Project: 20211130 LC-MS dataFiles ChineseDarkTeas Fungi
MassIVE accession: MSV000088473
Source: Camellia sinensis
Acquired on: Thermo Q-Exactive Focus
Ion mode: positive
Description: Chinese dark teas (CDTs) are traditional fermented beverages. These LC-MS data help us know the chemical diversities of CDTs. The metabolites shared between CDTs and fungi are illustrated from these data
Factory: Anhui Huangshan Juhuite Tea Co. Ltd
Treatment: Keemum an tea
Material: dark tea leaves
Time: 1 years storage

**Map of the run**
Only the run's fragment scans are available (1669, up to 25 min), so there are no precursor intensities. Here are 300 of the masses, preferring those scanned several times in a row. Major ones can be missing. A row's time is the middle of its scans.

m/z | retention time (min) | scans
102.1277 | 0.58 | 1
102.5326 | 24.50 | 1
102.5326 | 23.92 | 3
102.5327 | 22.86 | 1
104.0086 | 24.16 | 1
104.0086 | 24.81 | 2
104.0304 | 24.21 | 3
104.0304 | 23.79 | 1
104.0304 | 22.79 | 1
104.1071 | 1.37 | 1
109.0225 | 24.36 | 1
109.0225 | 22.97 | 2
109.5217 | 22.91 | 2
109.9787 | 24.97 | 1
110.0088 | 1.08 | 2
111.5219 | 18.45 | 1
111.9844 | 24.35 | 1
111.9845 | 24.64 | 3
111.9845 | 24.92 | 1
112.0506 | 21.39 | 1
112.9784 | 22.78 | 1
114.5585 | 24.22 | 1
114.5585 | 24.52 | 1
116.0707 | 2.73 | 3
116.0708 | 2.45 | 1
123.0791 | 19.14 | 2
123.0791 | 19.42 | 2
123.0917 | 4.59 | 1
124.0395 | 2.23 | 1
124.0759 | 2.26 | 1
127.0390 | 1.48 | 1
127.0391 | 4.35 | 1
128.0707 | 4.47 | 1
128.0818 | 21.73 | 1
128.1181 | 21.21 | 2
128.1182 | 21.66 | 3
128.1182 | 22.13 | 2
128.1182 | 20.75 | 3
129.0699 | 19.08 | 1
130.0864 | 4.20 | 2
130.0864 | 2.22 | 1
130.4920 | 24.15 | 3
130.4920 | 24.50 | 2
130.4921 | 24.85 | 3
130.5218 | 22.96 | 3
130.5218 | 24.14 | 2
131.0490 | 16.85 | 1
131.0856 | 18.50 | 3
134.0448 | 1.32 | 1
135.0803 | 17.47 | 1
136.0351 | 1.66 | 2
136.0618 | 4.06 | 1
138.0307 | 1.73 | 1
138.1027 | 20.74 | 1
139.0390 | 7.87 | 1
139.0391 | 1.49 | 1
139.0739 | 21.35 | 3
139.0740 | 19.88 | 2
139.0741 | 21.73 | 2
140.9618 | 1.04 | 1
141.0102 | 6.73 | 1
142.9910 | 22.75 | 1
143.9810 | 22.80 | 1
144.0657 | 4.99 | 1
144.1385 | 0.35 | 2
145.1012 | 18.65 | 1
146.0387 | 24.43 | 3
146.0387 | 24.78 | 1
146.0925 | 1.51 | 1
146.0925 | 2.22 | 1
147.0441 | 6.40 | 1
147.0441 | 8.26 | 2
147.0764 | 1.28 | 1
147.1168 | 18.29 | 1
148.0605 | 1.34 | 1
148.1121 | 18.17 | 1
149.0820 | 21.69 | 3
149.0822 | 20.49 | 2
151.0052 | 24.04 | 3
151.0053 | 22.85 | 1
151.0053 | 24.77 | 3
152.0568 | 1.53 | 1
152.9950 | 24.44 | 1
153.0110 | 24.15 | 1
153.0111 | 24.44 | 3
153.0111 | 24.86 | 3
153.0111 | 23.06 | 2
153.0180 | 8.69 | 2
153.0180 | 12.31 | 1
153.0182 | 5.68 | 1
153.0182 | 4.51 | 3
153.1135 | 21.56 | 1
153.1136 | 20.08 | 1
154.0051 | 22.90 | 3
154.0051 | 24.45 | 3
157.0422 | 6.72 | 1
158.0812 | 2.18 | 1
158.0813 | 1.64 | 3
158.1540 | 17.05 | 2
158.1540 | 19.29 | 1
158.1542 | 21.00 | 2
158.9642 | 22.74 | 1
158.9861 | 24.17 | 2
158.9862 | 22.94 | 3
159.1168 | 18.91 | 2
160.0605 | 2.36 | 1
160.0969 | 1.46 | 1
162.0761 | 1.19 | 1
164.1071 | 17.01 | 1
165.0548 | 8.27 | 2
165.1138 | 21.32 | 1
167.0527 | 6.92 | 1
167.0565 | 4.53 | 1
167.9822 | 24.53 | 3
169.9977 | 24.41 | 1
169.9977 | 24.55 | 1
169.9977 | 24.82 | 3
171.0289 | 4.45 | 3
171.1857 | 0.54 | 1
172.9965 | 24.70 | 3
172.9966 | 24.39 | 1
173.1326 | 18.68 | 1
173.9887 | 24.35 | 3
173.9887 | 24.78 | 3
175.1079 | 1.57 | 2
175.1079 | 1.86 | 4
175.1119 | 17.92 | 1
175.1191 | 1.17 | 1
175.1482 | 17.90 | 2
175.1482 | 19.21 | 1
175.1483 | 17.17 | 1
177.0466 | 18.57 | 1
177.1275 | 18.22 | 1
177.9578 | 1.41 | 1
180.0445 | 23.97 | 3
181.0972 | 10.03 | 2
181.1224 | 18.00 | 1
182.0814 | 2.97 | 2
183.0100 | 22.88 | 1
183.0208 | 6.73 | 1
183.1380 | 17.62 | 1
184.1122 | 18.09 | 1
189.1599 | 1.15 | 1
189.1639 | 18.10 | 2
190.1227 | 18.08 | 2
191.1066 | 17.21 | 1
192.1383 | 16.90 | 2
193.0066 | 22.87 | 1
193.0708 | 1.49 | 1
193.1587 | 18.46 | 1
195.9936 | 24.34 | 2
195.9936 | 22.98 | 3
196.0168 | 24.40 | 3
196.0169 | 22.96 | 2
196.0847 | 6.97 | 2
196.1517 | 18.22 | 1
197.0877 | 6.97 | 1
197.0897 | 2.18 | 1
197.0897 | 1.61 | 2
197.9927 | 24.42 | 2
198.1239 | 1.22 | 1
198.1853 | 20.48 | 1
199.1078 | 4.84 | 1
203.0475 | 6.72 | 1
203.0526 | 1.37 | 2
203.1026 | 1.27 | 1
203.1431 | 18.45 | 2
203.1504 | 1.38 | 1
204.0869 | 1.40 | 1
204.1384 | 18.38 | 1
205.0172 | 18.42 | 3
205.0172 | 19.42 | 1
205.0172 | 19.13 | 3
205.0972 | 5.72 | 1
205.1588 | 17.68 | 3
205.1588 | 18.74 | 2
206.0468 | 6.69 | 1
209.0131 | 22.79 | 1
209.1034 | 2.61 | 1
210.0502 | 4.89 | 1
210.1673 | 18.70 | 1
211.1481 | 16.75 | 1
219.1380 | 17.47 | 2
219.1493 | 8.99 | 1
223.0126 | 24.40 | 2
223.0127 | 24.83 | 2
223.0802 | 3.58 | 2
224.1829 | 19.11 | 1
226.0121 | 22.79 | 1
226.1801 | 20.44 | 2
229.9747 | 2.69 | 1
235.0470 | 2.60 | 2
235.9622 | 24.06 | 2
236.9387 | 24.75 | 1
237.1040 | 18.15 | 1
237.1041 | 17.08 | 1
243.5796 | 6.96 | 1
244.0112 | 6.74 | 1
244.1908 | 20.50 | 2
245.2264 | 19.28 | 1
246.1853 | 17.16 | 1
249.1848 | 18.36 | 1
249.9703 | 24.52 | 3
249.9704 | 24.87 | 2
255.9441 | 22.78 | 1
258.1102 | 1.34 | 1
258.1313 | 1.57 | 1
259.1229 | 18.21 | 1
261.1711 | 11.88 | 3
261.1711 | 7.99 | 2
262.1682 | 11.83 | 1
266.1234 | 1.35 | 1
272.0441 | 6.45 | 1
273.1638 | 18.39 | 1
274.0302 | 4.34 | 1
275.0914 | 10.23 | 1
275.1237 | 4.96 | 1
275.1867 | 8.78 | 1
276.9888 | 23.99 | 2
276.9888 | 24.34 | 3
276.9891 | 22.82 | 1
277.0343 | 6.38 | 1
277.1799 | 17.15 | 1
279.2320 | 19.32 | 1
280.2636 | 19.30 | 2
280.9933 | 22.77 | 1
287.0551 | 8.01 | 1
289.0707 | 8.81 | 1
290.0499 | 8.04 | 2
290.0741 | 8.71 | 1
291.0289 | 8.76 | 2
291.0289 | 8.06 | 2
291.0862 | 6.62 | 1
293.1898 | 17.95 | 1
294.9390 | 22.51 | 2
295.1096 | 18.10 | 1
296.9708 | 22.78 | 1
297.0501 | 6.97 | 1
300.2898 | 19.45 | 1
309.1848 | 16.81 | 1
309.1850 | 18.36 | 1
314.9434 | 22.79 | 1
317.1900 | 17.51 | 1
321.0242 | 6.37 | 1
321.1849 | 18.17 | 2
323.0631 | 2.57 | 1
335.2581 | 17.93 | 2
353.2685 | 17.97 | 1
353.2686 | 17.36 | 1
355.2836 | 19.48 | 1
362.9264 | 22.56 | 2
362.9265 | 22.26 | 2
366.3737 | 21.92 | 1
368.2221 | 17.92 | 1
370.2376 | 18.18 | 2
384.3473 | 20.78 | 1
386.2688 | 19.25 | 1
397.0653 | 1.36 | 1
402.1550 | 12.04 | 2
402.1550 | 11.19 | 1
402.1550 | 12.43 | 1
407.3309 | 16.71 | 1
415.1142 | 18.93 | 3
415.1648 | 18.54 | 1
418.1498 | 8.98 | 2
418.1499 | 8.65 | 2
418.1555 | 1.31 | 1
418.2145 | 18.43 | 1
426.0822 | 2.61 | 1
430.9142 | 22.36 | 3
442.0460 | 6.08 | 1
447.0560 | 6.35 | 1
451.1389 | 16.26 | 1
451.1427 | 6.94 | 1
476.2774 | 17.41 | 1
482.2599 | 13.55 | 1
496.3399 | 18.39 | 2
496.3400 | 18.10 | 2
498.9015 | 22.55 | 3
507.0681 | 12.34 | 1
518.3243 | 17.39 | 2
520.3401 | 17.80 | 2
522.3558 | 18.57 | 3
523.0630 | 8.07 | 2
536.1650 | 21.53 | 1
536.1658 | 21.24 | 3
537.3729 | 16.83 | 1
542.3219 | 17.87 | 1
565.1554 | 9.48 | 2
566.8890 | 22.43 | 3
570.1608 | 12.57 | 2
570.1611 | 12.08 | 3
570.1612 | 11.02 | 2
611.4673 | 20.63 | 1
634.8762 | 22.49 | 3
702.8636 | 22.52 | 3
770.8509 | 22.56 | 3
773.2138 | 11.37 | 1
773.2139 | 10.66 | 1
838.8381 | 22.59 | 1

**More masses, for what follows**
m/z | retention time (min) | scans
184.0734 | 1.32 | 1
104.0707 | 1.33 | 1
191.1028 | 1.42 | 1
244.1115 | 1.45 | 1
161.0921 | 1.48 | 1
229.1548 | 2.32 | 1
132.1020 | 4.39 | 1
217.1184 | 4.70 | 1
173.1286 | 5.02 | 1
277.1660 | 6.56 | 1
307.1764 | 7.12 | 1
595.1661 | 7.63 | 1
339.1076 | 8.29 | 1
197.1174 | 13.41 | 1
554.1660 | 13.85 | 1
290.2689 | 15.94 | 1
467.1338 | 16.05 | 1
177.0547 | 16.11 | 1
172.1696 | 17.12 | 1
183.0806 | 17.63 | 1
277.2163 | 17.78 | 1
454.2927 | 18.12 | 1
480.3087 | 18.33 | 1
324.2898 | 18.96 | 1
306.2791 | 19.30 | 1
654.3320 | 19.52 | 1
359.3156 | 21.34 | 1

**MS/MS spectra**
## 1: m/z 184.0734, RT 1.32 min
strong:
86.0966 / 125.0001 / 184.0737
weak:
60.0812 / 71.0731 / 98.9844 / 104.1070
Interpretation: Phosphocholine, C5H15NO4P, [M]+, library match (level 2). SMILES C[N+](C)(C)CCOP(=O)(O)O. Belongs to Organic nitrogen compounds / Organonitrogen compounds.
Peak assignments: 60.0812: C3H10N+ protonated trimethylamine; 86.0966: C5H12N+ (H3PO4 lost); 98.9844: H4O4P+ (C5H11N lost); 104.1070: C5H14NO+ choline; 125.0001: C2H6O4P+ (C3H9N lost); 184.0737: C5H15NO4P+ precursor

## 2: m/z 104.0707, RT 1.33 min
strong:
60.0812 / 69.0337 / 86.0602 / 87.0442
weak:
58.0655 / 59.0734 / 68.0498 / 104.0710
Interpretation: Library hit: gamma-Aminobutyric acid; C4H9NO2; [M+H]+; NCCCC(=O)O. No standard was run, so an isomer is possible. Compound class: Organic acids and derivatives > Carboxylic acids and derivatives.
Peak assignments: 60.0812: C3H10N+ (CO2 lost); 68.0498: C4H6N+ (2 H2O lost); 69.0337: C4H5O+ (H2O + NH3 lost); 86.0602: C4H8NO+ (H2O lost); 87.0442: C4H7O2+ (NH3 lost); 104.0710: C4H10NO2+ precursor

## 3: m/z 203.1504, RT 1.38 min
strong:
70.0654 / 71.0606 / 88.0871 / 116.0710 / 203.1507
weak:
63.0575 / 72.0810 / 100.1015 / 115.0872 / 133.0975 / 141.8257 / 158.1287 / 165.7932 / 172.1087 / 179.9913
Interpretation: Level 2: Symmetric dimethylarginine | C8H18N4O2 | [M+H]+ | CN=C(NC)NCCCC(N)C(=O)O.
Peak assignments: 70.0654: C4H8N+; 71.0606: C3H7N2+; 72.0810: C4H10N+; 88.0871: C3H10N3+; 115.0872: C5H11N2O+ (C3H8N2O lost); 116.0710: C5H10NO2+ from *CCCC(N)C(=O)O; 133.0975: C5H13N2O2+ from *NCCCC(N)C(=O)O; 158.1287: C7H16N3O+ (CH3NO lost); 172.1087: C7H14N3O2+ (CH5N lost); 203.1507: C8H19N4O2+ precursor

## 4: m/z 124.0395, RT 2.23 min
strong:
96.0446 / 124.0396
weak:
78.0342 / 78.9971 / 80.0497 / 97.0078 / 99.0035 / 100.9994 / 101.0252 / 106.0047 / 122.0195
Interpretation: Likely nicotinic acid, O=C(O)c1cccnc1 (C6H5NO2, [M+H]+).
Peak assignments: 80.0497: C5H6N+ (CO2 lost); 96.0446: C5H6NO+ (CO lost); 124.0396: C6H6NO2+ precursor
Possible structures for C6H5NO2 [M+H]+ (probability): nicotinic acid, O=C(O)c1cccnc1 0.87; other 0.13

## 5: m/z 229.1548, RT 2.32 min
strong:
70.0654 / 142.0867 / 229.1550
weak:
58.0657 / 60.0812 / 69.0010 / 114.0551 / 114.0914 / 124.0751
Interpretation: Tentatively Tmap, CC(C(=O)N1CCCC1C(=O)[O-])[N+](C)(C)C or a related isomer (C11H21N2O3, [M]+). Class: Carboxylic acids and derivatives.
Peak assignments: 58.0657: C3H8N+; 60.0812: C3H10N+; 70.0654: C4H8N+; 114.0551: C5H8NO2+; 114.0914: C6H12NO+; 124.0751: C7H10NO+; 142.0867: C7H12NO2+ (C4H9NO lost); 229.1550: C11H21N2O3+ precursor
Possible structures for C11H20N2O3 [M]+ (probability): Tmap, CC(C(=O)N1CCCC1C(=O)[O-])[N+](C)(C)C 0.41; other 0.59

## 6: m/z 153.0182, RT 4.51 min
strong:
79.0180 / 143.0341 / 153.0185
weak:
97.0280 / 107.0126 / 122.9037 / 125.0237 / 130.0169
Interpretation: [M+H-H2O]+ of C7H6O5: Gallic acid, O=C(O)c1cc(O)c(O)c(O)c1.
Peak assignments: 79.0180: C5H3O+ (C2H2O3 lost); 97.0280: C5H5O2+ (C2O2 lost); 125.0237: C6H5O3+ (CO lost); 153.0185: C7H5O4+ precursor
Possible structures for C7H6O5 [M+H-H2O]+ (probability): Gallic acid, O=C(O)c1cc(O)c(O)c(O)c1 0.98; other 0.02

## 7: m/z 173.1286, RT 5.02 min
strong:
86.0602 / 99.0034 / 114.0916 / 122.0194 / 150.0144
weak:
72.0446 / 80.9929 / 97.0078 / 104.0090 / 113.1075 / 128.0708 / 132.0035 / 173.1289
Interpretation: [M+H]+ of C8H16N2O2; best candidate, uncertain: 4-acetamido-N,N-dimethylbutanamide, CC(=O)NCCCC(=O)N(C)C. Class: Carboxylic acids and derivatives.
Peak assignments: 72.0446: C3H6NO+; 86.0602: C4H8NO+ (C4H9NO lost); 113.1075: C6H13N2+ (C2H4O2 lost); 114.0916: C6H12NO+ (C2H5NO lost); 128.0708: C6H10NO2+ (C2H7N lost); 173.1289: C8H17N2O2+ precursor
Possible structures for C8H16N2O2 [M+H]+ (probability): 4-acetamido-N,N-dimethylbutanamide, CC(=O)NCCCC(=O)N(C)C 0.50; CCNC(=O)CCCNC(C)=O (in silico) 0.08; other 0.42

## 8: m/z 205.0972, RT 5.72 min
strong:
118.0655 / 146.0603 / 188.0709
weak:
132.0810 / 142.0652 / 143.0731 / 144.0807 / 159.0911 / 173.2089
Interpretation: C11H12N2O2, seen as [M+H]+. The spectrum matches Tryptophan, NC(Cc1c[nH]c2ccccc12)C(=O)O (MSI level 2). The spectrum does not separate it from O=C(O)CNCc1c[nH]c2ccccc12.
Peak assignments: 118.0655: C8H8N+ (C3H5NO2 lost); 132.0810: C9H10N+ (C2H3NO2 lost); 142.0652: C10H8N+ (CH5NO2 lost); 144.0807: C10H10N+ (CH3NO2 lost); 146.0603: C9H8NO+ (C2H5NO lost); 159.0911: C10H11N2+ (CH2O2 lost); 188.0709: C11H10NO2+ (NH3 lost)

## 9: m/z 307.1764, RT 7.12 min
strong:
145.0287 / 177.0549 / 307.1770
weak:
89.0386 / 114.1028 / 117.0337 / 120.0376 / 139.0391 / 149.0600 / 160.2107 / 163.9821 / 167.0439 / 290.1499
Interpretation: Level 3: C15H22N4O3 | [M+H]+ | Feruloyl agmatine or isomer | COc1cc(C=CC(=O)NCCCCN=C(N)N)ccc1O.
Peak assignments: 114.1028: C5H12N3+; 117.0337: C8H5O+; 145.0287: C9H5O2+; 149.0600: C9H9O2+; 177.0549: C10H9O3+; 290.1499: C15H20N3O3+ (NH3 lost); 307.1770: C15H23N4O3+ precursor

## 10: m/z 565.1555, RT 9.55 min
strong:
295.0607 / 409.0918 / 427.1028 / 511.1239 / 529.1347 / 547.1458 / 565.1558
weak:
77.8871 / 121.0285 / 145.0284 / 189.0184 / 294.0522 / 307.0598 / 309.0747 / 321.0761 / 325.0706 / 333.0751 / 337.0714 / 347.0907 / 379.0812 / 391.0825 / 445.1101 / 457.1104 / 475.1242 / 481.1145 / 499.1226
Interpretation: [M+H]+ of C26H28O14. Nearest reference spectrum Isoschaftoside, O=c1cc(-c2ccc(O)cc2)oc2c(C3OC(CO)C(O)C(O)C3O)c(O)c(C3OCC(O)C(O)C3O)c(O)c12; the fit is partial, so an isomer is as likely. Ambiguous: Schaftoside (O=c1cc(-c2ccc(O)cc2)oc2c(C3OCC(O)C(O)C3O)c(O)c(C3OC(CO)C(O)C(O)C3O)c(O)c12) fits too. Compound class: Phenylpropanoids and polyketides / Flavonoids.
Peak assignments: 307.0598: C18H11O5+; 325.0706: C18H13O6+; 337.0714: C19H13O6+; 427.1028: C22H19O9+; 475.1242: C23H23O11+ (C3H6O3 lost); 481.1145: C25H21O10+; 511.1239: C26H23O11+ (3 H2O lost); 529.1347: C26H25O12+ (2 H2O lost); 547.1458: C26H27O13+ (H2O lost); 565.1558: C26H29O14+ precursor

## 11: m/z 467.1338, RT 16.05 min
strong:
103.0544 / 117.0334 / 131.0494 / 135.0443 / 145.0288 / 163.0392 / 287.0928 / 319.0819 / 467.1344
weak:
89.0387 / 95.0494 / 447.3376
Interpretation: Tentatively O=C(C=Cc1ccccc1)OC1CC(O)(C(=O)O)CC(OC(=O)C=Cc2ccc(O)c(O)c2)C1O or a related isomer (C25H24O10, [M+H-H2O]+).
Peak assignments: 89.0387: C7H5+; 95.0494: C6H7O+; 103.0544: C8H7+; 117.0334: C8H5O+; 131.0494: C9H7O+; 135.0443: C8H7O2+; 145.0288: C9H5O2+; 163.0392: C9H7O3+; 287.0928: C16H15O5+; 319.0819: C16H15O7+; 467.1344: C25H23O9+ precursor
Possible structures (probability): O=C(C=Cc1ccccc1)OC1CC(O)(C(=O)O)CC(OC(=O)C=Cc2ccc(O)c(O)c2)C1O as [M+H-H2O]+ 0.36; O=C(C=Cc1ccccc1)OC1CC(O)(C(=O)O)CC(O)C1OC(=O)C=Cc1ccc(O)c(O)c1 as [M+H-H2O]+ (in silico) 0.06; O=C(C=Cc1ccc(O)c(O)c1)OC1C=C(C(=O)O)CC(OC(=O)C=Cc2ccccc2)C1O as [M+H]+ (in silico) 0.04; O=C(C=Cc1ccccc1)OC1CC(C(=O)O)=CC(O)C1OC(=O)C=Cc1ccc(O)c(O)c1 as [M+H]+ (in silico) 0.03; other 0.51

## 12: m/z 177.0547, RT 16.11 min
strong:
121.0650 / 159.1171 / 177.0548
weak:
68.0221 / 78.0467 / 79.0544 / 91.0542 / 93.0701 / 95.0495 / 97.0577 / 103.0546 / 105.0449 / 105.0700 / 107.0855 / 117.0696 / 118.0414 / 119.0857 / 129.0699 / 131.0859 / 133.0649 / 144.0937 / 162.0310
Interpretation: Tentatively herniarin, COc1ccc2ccc(=O)oc2c1 or a related isomer (C10H8O3, [M+H]+). Class: Coumarins and derivatives.
Peak assignments: 79.0544: C6H7+ (C4H2O3 lost); 91.0542: C7H7+ (C3H2O3 lost); 93.0701: C7H9+ (C3O3 lost); 103.0546: C8H7+ (C2H2O3 lost); 105.0700: C8H9+ (C2O3 lost); 118.0414: C8H6O+•; 121.0650: C8H9O+ (C2O2 lost); 133.0649: C9H9O+ (CO2 lost); 177.0548: C10H9O3+ precursor
Possible structures for C10H8O3 [M+H]+ (probability): herniarin, COc1ccc2ccc(=O)oc2c1 0.48; 6-methoxycoumarin, COc1ccc2oc(=O)ccc2c1 0.06; 6-methoxy-3-methylidene-2-benzofuran-1-one, C=C1OC(=O)c2cc(OC)ccc21 0.04; other 0.42

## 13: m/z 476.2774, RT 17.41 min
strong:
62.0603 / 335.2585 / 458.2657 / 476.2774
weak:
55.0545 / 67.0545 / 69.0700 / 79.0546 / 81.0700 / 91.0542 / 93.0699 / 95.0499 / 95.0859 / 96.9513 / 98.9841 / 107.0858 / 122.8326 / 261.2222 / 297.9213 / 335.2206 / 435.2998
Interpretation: Fragments are those of a lysophosphatidylethanolamine. Mass fits LPE 18:3, C23H42NO7P, as [M+H]+.
Peak assignments: 62.0603: C2H8NO+; 67.0545: C5H7+; 69.0700: C5H9+; 79.0546: C6H7+; 81.0700: C6H9+; 91.0542: C7H7+; 93.0699: C7H9+; 95.0499: C6H7O+; 95.0859: C7H11+; 261.2222: C18H29O+; 335.2585: C21H35O3+; 476.2774: C23H43NO7P+ precursor

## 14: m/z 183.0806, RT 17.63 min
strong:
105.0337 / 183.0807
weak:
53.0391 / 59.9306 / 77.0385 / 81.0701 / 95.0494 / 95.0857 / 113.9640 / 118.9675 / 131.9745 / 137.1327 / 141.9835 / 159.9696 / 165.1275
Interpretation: Likely Benzophenone, O=C(c1ccccc1)c1ccccc1 (C13H10O, [M+H]+). Class: Benzene and substituted derivatives.
Peak assignments: 95.0494: C6H7O+ (C7H4 lost); 105.0337: C7H5O+ benzoyl; 183.0807: C13H11O+ precursor
Possible structures for C13H10O [M+H]+ (probability): Benzophenone, O=C(c1ccccc1)c1ccccc1 0.89; other 0.11

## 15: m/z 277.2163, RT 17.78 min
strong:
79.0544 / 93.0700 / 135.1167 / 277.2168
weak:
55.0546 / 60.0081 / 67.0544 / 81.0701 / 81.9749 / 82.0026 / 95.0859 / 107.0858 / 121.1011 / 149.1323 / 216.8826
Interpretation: Tentatively the lipid FA 18:3;O (C18H30O3, [M+H-H2O]+).
Peak assignments: 55.0546: C4H7+; 67.0544: C5H7+; 79.0544: C6H7+; 81.0701: C6H9+; 93.0700: C7H9+; 95.0859: C7H11+; 107.0858: C8H11+; 121.1011: C9H13+; 135.1167: C10H15+; 149.1323: C11H17+; 277.2168: C18H29O2+ precursor

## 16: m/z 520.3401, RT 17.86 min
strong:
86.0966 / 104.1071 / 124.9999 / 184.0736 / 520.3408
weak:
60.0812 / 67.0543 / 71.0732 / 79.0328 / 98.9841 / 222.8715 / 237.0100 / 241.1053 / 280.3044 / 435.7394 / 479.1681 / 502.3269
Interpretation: Lipid: LPC 18:2 (C26H50NO7P, [M+H]+).
Peak assignments: 60.0812: C3H10N+; 67.0543: C5H7+; 86.0966: C5H12N+; 98.9841: H4O4P+; 104.1071: C5H14NO+; 124.9999: C2H6O4P+; 184.0736: C5H15NO4P+; 520.3408: C26H51NO7P+ precursor

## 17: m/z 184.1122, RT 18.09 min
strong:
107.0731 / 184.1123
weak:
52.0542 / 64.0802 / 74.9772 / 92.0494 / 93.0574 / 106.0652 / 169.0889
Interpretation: Tentatively 4-methyl-N-phenylaniline, Cc1ccc(Nc2ccccc2)cc1 or a related isomer (C13H13N, [M+H]+). Class: Benzene and substituted derivatives.
Peak assignments: 92.0494: C6H6N+ (C7H8 lost); 93.0574: C6H7N+•; 106.0652: C7H8N+ (C6H6 lost); 107.0731: C7H9N+•; 169.0889: C12H11N+•; 184.1123: C13H14N+ precursor

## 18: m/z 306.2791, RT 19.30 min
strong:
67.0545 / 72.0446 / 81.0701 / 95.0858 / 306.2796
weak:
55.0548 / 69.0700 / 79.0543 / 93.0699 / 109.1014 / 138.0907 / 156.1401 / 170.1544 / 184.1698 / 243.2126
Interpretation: Tentatively the lipid FA 18:3 amide of ethylamine (C20H35NO, [M+H]+).
Peak assignments: 55.0548: C4H7+; 67.0545: C5H7+; 69.0700: C5H9+; 72.0446: C3H6NO+; 79.0543: C6H7+; 81.0701: C6H9+; 93.0699: C7H9+; 95.0858: C7H11+; 109.1014: C8H13+; 138.0907: C8H12NO+; 170.1544: C10H20NO+; 184.1698: C11H22NO+; 306.2796: C20H36NO+ precursor

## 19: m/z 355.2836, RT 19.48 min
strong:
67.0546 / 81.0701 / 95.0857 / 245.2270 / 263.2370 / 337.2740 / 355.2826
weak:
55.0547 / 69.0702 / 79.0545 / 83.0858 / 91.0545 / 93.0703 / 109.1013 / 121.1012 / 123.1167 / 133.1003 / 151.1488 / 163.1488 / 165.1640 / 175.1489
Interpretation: C21H38O4, [M+H]+: MG 18:2 or an isomer (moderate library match). Double-bond position and branching are not determined. (monoacylglycerol).
Peak assignments: 79.0545: C6H7+; 81.0701: C6H9+; 83.0858: C6H11+; 91.0545: C7H7+; 93.0703: C7H9+; 95.0857: C7H11+; 109.1013: C8H13+; 121.1012: C9H13+; 123.1167: C9H15+; 151.1488: C11H19+; 163.1488: C12H19+; 165.1640: C12H21+; 175.1489: C13H19+; 245.2270: C18H29+; 263.2370: C18H31O+ (C3H8O3 lost); 337.2740: C21H37O3+ (H2O lost); 355.2826: C21H39O4+ precursor

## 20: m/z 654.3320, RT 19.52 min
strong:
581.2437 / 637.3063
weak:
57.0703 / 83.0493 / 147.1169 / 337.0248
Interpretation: [M+NH4]+ of C33H50O8P2; best candidate, uncertain: CC(C)(C)c1ccc(OP2(=O)OCC3(CO2)COP(=O)(Oc2ccc(C(C)(C)C)cc2C(C)(C)C)OC3)c(C(C)(C)C)c1.
Peak assignments: 57.0703: C4H9+; 83.0493: C5H7O+; 147.1169: C11H15+; 581.2437: C29H43O8P2+ (C4H11N lost); 637.3063: C33H51O8P2+ (NH3 lost)
Possible structures for C33H50O8P2 [M+NH4]+ (probability): CC(C)(C)c1ccc(OP2(=O)OCC3(CO2)COP(=O)(Oc2ccc(C(C)(C)C)cc2C(C)(C)C)OC3)c(C(C)(C)C)c1 0.59; other 0.41

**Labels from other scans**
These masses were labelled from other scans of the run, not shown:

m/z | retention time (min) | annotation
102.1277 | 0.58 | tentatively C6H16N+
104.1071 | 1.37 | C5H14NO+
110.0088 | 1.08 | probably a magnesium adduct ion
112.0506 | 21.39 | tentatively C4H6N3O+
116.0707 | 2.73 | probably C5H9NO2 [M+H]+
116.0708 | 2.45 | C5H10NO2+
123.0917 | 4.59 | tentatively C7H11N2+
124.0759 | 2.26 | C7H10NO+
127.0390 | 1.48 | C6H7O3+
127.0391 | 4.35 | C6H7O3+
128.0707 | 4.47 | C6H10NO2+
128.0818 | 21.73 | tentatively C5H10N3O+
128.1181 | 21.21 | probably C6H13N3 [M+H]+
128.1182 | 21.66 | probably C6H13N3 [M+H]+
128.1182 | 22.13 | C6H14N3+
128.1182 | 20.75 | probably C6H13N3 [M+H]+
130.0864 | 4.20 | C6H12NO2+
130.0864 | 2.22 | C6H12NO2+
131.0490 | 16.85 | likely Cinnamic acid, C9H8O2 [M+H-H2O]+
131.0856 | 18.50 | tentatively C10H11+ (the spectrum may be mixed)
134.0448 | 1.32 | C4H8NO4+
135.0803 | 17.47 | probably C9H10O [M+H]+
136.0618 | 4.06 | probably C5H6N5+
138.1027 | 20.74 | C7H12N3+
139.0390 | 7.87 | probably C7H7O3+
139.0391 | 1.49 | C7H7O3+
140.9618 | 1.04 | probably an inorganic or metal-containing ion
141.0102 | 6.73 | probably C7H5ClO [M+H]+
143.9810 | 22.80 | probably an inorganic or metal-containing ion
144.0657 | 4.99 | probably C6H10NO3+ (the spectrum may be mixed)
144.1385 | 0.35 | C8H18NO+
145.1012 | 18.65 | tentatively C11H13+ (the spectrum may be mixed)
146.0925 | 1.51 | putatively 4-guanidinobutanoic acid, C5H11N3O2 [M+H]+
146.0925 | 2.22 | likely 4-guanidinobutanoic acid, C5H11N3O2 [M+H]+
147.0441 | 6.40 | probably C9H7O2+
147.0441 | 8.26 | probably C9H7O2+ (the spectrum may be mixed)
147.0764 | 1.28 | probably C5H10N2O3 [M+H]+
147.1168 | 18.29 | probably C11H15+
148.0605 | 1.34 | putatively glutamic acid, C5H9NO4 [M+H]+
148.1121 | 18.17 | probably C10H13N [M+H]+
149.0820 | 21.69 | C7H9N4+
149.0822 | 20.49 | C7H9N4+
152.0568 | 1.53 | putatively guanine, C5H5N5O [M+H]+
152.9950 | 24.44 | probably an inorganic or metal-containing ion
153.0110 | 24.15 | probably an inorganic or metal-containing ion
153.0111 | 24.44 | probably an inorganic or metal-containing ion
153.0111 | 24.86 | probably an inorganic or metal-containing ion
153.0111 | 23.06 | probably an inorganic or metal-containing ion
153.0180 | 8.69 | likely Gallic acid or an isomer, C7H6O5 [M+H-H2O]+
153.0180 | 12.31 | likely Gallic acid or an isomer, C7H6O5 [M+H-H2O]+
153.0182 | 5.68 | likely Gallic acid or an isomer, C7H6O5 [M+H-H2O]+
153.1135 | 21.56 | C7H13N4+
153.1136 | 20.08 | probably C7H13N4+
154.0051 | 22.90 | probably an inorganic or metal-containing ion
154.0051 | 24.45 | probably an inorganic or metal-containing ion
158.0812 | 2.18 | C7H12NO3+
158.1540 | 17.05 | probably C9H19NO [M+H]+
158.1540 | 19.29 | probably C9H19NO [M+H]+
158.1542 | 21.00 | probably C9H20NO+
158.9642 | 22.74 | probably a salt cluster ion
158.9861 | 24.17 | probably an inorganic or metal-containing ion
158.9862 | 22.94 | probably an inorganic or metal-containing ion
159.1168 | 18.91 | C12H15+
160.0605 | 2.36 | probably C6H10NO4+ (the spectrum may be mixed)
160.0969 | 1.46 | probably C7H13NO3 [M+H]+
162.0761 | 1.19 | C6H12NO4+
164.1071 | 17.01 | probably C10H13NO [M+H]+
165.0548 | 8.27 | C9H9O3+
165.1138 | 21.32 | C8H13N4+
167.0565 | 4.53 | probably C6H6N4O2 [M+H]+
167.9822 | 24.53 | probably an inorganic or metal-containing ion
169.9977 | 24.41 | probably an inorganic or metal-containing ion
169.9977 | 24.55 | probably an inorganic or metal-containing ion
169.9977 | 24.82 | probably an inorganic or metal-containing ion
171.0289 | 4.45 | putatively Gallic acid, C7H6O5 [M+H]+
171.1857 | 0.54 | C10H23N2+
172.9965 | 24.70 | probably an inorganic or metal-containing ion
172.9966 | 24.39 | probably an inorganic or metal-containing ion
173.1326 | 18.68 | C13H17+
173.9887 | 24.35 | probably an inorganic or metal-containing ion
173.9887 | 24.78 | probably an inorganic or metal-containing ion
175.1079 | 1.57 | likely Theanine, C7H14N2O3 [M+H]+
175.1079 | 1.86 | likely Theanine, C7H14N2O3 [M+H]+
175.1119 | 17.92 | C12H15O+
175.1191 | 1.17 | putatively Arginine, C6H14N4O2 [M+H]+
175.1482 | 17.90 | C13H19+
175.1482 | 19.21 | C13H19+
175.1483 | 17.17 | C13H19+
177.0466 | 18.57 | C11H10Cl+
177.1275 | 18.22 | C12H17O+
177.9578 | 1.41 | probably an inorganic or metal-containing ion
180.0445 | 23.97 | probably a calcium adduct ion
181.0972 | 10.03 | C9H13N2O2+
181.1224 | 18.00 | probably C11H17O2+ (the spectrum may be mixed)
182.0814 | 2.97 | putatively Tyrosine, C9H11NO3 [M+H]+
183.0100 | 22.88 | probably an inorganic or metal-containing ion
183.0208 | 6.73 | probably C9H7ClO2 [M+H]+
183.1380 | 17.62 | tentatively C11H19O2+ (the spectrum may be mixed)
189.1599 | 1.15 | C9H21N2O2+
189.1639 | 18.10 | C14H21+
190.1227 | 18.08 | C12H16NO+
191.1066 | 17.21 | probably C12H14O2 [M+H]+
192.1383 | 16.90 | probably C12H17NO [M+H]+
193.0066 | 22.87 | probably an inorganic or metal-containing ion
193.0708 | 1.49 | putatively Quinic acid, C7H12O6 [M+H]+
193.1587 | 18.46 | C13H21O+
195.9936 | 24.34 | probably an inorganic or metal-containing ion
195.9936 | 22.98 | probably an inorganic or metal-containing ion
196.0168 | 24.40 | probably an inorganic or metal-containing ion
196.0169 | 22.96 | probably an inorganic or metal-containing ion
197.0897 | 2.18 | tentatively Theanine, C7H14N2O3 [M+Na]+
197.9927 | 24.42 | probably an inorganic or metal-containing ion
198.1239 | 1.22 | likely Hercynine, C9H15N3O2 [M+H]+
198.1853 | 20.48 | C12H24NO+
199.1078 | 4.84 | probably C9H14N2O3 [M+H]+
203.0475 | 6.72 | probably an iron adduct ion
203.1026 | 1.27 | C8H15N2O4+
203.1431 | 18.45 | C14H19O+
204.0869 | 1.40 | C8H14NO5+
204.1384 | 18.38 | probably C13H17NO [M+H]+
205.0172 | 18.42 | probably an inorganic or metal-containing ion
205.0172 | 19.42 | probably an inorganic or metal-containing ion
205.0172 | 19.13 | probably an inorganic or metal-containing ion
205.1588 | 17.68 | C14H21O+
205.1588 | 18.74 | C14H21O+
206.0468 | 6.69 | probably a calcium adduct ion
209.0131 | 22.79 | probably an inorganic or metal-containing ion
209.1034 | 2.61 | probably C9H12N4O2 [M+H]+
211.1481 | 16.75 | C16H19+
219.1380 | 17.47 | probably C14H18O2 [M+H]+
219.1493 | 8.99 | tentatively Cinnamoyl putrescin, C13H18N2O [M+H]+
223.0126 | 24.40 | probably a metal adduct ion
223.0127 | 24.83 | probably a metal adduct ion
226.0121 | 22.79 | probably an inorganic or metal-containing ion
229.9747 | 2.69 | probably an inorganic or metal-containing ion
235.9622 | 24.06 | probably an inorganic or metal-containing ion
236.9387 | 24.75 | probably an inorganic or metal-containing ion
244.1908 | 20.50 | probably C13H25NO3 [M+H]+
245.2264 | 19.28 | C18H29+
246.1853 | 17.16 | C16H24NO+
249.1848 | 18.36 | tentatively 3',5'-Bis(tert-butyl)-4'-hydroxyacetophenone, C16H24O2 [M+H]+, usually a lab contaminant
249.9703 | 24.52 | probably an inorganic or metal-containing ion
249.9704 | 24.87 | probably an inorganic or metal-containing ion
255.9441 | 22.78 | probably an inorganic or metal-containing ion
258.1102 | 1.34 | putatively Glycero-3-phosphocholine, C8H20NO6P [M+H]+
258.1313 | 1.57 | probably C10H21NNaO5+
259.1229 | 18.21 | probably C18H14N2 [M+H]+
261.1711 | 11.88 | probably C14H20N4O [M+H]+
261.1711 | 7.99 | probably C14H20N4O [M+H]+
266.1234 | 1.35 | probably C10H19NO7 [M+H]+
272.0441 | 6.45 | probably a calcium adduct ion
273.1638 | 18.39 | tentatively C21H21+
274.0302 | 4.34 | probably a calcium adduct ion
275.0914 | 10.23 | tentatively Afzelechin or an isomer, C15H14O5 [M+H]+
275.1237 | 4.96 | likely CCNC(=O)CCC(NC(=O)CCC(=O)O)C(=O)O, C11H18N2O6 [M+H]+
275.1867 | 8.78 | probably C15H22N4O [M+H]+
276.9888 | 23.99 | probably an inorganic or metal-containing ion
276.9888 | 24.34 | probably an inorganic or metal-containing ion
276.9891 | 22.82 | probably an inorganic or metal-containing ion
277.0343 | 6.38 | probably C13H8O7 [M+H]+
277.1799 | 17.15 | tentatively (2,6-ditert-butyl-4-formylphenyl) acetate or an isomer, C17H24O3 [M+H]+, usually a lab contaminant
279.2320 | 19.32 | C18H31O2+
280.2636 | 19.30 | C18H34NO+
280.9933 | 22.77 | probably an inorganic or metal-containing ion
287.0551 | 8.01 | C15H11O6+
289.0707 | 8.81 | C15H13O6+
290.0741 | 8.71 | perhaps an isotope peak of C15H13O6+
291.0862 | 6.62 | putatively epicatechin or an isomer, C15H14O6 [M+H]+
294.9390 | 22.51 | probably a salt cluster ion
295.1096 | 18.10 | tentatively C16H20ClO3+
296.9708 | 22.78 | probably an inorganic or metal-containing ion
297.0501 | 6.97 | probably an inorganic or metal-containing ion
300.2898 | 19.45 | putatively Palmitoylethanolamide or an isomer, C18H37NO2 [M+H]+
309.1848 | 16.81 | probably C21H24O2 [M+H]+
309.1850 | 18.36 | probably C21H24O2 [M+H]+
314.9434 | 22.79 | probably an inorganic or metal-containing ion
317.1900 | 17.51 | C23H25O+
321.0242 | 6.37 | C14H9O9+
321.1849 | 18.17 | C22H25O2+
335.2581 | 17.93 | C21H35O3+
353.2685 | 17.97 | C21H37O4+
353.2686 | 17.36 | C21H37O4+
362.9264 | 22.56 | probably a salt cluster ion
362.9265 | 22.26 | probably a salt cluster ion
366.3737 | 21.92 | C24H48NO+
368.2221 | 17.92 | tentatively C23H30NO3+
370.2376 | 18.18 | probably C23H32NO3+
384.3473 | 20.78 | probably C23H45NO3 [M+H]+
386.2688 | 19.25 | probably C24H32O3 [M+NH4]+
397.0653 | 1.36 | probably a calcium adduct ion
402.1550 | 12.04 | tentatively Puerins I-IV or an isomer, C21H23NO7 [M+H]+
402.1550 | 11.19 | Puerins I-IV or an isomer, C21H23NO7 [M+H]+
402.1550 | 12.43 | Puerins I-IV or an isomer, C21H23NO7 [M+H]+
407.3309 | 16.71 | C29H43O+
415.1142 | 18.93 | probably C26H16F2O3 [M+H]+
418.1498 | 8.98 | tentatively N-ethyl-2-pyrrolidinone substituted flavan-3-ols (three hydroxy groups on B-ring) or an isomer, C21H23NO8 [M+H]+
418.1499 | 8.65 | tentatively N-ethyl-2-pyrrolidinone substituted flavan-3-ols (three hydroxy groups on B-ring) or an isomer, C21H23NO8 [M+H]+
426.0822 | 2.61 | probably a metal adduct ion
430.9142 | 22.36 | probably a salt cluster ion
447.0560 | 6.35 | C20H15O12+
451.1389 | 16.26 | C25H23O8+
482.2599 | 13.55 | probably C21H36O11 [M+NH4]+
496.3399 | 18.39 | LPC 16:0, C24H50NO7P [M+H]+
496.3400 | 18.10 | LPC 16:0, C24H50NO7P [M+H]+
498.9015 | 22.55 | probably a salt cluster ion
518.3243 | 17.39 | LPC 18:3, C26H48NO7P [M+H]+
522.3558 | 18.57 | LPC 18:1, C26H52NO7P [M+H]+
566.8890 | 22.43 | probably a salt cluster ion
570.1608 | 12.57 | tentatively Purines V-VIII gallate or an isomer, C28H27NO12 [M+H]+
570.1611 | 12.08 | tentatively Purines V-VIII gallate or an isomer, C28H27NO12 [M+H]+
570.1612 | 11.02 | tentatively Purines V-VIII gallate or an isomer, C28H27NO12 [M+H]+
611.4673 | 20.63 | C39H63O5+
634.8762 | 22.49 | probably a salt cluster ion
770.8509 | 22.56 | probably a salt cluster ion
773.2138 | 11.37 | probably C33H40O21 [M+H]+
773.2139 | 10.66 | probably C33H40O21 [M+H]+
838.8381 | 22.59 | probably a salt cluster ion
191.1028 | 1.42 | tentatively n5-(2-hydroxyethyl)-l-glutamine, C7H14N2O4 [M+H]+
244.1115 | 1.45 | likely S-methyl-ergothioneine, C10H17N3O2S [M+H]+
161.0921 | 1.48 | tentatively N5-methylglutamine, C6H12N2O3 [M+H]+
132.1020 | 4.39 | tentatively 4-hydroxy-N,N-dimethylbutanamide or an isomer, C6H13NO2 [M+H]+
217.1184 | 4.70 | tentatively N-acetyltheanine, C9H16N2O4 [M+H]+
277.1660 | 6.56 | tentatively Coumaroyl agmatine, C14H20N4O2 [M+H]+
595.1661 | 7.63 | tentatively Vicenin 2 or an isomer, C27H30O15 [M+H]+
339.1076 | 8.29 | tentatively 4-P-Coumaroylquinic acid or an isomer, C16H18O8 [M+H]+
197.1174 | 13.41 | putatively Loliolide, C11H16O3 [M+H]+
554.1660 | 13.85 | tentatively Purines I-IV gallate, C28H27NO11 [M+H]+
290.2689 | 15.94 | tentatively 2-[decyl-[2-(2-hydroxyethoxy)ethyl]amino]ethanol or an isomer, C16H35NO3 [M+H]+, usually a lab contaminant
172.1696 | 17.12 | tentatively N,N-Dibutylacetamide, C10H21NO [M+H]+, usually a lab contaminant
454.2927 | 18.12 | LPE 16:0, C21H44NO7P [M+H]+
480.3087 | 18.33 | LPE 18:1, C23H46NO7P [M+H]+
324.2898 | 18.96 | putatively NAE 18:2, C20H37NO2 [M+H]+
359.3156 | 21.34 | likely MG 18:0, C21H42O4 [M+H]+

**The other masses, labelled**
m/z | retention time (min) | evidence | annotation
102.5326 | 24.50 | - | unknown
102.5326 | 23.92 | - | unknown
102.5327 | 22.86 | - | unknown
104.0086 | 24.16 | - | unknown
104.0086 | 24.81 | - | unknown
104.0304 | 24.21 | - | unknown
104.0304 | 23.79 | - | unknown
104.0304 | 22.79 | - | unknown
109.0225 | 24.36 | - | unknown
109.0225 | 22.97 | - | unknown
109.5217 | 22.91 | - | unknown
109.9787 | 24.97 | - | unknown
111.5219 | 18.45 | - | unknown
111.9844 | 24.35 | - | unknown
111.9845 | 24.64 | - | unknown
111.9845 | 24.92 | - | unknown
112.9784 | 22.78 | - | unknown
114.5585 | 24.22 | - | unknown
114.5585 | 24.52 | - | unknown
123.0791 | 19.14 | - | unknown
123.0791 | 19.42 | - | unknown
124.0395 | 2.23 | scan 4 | likely nicotinic acid, C6H5NO2 [M+H]+
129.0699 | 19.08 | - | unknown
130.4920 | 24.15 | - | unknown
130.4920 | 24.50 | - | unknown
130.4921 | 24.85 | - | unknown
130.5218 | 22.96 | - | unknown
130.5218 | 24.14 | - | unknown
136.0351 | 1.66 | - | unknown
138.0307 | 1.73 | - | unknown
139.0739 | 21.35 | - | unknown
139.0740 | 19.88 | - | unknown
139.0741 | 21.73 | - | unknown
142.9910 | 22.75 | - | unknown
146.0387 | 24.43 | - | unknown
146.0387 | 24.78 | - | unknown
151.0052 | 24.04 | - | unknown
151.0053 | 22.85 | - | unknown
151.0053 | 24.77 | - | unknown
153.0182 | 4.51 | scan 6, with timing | probably [M+H-H2O]+ of the molecule that gives 171.0289 (putatively Gallic acid)
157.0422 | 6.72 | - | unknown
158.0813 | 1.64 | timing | probably [M+H-NH3]+ of the molecule that gives 175.1079 (likely Theanine)
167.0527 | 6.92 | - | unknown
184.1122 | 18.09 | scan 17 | tentatively 4-methyl-N-phenylaniline or an isomer, C13H13N [M+H]+, usually a lab contaminant
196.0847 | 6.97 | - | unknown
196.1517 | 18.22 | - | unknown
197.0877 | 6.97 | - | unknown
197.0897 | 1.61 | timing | probably [M+Na]+ of the molecule that gives 175.1079 (likely Theanine)
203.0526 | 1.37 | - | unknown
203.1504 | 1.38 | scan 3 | putatively Symmetric dimethylarginine, C8H18N4O2 [M+H]+
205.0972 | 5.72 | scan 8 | putatively Tryptophan or an isomer, C11H12N2O2 [M+H]+
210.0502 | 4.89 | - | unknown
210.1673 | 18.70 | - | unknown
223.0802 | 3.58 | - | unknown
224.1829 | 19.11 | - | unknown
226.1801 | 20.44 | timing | probably [M+H-H2O]+ of the molecule that gives 244.1908 (C13H25NO3)
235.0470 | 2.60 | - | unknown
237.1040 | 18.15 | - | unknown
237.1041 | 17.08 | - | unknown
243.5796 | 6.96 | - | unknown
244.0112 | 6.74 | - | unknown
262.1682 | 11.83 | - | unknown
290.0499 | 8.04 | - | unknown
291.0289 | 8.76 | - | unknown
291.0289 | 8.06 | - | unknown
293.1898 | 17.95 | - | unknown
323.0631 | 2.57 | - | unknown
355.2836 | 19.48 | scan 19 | tentatively MG 18:2 or an isomer, C21H38O4 [M+H]+
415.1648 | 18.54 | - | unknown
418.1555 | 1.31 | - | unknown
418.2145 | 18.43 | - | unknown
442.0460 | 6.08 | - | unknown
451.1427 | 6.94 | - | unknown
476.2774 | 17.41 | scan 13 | LPE 18:3, C23H42NO7P [M+H]+
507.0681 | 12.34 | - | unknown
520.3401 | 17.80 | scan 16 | LPC 18:2, C26H50NO7P [M+H]+
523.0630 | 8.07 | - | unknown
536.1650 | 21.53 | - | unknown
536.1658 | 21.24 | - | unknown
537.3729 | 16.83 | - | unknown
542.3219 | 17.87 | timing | probably [M+Na]+ of the molecule that gives 520.3401 (LPC 18:2)
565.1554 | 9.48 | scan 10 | tentatively Isoschaftoside or an isomer, C26H28O14 [M+H]+
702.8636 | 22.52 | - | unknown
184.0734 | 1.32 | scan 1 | putatively Phosphocholine, C5H15NO4P [M]+
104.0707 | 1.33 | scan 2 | putatively gamma-Aminobutyric acid, C4H9NO2 [M+H]+
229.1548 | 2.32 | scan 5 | tentatively Tmap or an isomer, C11H21N2O3 [M]+
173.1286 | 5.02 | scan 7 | tentatively 4-acetamido-N,N-dimethylbutanamide, C8H16N2O2 [M+H]+
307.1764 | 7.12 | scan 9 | tentatively Feruloyl agmatine or an isomer, C15H22N4O3 [M+H]+
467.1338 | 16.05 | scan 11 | tentatively O=C(C=Cc1ccccc1)OC1CC(O)(C(=O)O)CC(OC(=O)C=Cc2ccc(O)c(O)c2)C1O or an isomer, C25H24O10 [M+H-H2O]+
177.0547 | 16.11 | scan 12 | tentatively herniarin or an isomer, C10H8O3 [M+H]+
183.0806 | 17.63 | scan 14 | likely Benzophenone, C13H10O [M+H]+, usually a lab contaminant
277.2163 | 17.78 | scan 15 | tentatively FA 18:3;O, C18H30O3 [M+H-H2O]+
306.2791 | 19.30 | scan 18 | tentatively FA 18:3 amide of ethylamine, C20H35NO [M+H]+
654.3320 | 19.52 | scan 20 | tentatively CC(C)(C)c1ccc(OP2(=O)OCC3(CO2)COP(=O)(Oc2ccc(C(C)(C)C)cc2C(C)(C)C)OC3)c(C(C)(C)C)c1, C33H50O8P2 [M+NH4]+, usually a lab contaminant

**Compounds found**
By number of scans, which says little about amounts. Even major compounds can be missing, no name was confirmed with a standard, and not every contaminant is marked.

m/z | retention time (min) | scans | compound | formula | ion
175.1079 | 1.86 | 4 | likely Theanine | C7H14N2O3 | [M+H]+
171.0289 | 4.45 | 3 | putatively Gallic acid | C7H6O5 | [M+H]+
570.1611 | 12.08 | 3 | tentatively Purines V-VIII gallate or an isomer | C28H27NO12 | [M+H]+
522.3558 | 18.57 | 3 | LPC 18:1 | C26H52NO7P | [M+H]+
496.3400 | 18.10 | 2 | LPC 16:0 | C24H50NO7P | [M+H]+
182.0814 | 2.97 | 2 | putatively Tyrosine | C9H11NO3 | [M+H]+
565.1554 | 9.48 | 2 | tentatively Isoschaftoside or an isomer | C26H28O14 | [M+H]+
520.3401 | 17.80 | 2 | LPC 18:2 | C26H50NO7P | [M+H]+
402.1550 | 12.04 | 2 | tentatively Puerins I-IV or an isomer | C21H23NO7 | [M+H]+
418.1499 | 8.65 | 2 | tentatively N-ethyl-2-pyrrolidinone substituted flavan-3-ols (three hydroxy groups on B-ring) or an isomer | C21H23NO8 | [M+H]+
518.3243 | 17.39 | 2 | LPC 18:3 | C26H48NO7P | [M+H]+
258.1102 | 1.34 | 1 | putatively Glycero-3-phosphocholine | C8H20NO6P | [M+H]+
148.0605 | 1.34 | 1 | putatively glutamic acid | C5H9NO4 | [M+H]+
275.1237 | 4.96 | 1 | likely CCNC(=O)CCC(NC(=O)CCC(=O)O)C(=O)O | C11H18N2O6 | [M+H]+
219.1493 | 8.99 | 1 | tentatively Cinnamoyl putrescin | C13H18N2O | [M+H]+
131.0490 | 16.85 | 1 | likely Cinnamic acid | C9H8O2 | [M+H-H2O]+
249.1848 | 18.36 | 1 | tentatively 3',5'-Bis(tert-butyl)-4'-hydroxyacetophenone, usually a lab contaminant | C16H24O2 | [M+H]+
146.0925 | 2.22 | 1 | likely 4-guanidinobutanoic acid | C5H11N3O2 | [M+H]+
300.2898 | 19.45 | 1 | putatively Palmitoylethanolamide or an isomer | C18H37NO2 | [M+H]+
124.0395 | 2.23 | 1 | likely nicotinic acid | C6H5NO2 | [M+H]+
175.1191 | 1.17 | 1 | putatively Arginine | C6H14N4O2 | [M+H]+
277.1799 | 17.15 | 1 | tentatively (2,6-ditert-butyl-4-formylphenyl) acetate or an isomer, usually a lab contaminant | C17H24O3 | [M+H]+
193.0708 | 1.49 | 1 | putatively Quinic acid | C7H12O6 | [M+H]+
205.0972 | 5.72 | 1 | putatively Tryptophan or an isomer | C11H12N2O2 | [M+H]+
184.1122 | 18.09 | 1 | tentatively 4-methyl-N-phenylaniline or an isomer, usually a lab contaminant | C13H13N | [M+H]+
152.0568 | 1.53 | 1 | putatively guanine | C5H5N5O | [M+H]+
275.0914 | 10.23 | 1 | tentatively Afzelechin or an isomer | C15H14O5 | [M+H]+
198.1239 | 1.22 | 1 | likely Hercynine | C9H15N3O2 | [M+H]+
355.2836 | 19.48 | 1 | tentatively MG 18:2 or an isomer | C21H38O4 | [M+H]+
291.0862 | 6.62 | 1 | putatively epicatechin or an isomer | C15H14O6 | [M+H]+
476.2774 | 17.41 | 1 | LPE 18:3 | C23H42NO7P | [M+H]+
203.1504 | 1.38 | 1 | putatively Symmetric dimethylarginine | C8H18N4O2 | [M+H]+
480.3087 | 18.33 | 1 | LPE 18:1 | C23H46NO7P | [M+H]+
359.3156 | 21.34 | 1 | likely MG 18:0 | C21H42O4 | [M+H]+
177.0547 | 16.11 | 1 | tentatively herniarin or an isomer | C10H8O3 | [M+H]+
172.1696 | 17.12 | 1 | tentatively N,N-Dibutylacetamide, usually a lab contaminant | C10H21NO | [M+H]+
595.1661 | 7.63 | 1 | tentatively Vicenin 2 or an isomer | C27H30O15 | [M+H]+
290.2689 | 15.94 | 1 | tentatively 2-[decyl-[2-(2-hydroxyethoxy)ethyl]amino]ethanol or an isomer, usually a lab contaminant | C16H35NO3 | [M+H]+
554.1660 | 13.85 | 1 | tentatively Purines I-IV gallate | C28H27NO11 | [M+H]+
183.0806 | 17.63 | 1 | likely Benzophenone, usually a lab contaminant | C13H10O | [M+H]+
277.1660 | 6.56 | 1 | tentatively Coumaroyl agmatine | C14H20N4O2 | [M+H]+
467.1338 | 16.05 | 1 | tentatively O=C(C=Cc1ccccc1)OC1CC(O)(C(=O)O)CC(OC(=O)C=Cc2ccc(O)c(O)c2)C1O or an isomer | C25H24O10 | [M+H-H2O]+
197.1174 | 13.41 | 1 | putatively Loliolide | C11H16O3 | [M+H]+
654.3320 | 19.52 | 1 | tentatively CC(C)(C)c1ccc(OP2(=O)OCC3(CO2)COP(=O)(Oc2ccc(C(C)(C)C)cc2C(C)(C)C)OC3)c(C(C)(C)C)c1, usually a lab contaminant | C33H50O8P2 | [M+NH4]+
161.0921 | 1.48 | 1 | tentatively N5-methylglutamine | C6H12N2O3 | [M+H]+
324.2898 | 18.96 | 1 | putatively NAE 18:2 | C20H37NO2 | [M+H]+
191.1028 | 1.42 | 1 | tentatively n5-(2-hydroxyethyl)-l-glutamine | C7H14N2O4 | [M+H]+
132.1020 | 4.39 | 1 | tentatively 4-hydroxy-N,N-dimethylbutanamide or an isomer | C6H13NO2 | [M+H]+
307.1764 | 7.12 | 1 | tentatively Feruloyl agmatine or an isomer | C15H22N4O3 | [M+H]+
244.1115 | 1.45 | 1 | likely S-methyl-ergothioneine | C10H17N3O2S | [M+H]+
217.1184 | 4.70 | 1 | tentatively N-acetyltheanine | C9H16N2O4 | [M+H]+
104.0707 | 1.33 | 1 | putatively gamma-Aminobutyric acid | C4H9NO2 | [M+H]+
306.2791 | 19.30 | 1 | tentatively FA 18:3 amide of ethylamine | C20H35NO | [M+H]+
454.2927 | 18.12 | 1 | LPE 16:0 | C21H44NO7P | [M+H]+
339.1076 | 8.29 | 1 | tentatively 4-P-Coumaroylquinic acid or an isomer | C16H18O8 | [M+H]+
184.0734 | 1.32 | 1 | putatively Phosphocholine | C5H15NO4P | [M]+
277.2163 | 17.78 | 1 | tentatively FA 18:3;O | C18H30O3 | [M+H-H2O]+
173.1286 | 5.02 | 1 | tentatively 4-acetamido-N,N-dimethylbutanamide | C8H16N2O2 | [M+H]+
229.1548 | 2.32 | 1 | tentatively Tmap or an isomer | C11H21N2O3 | [M]+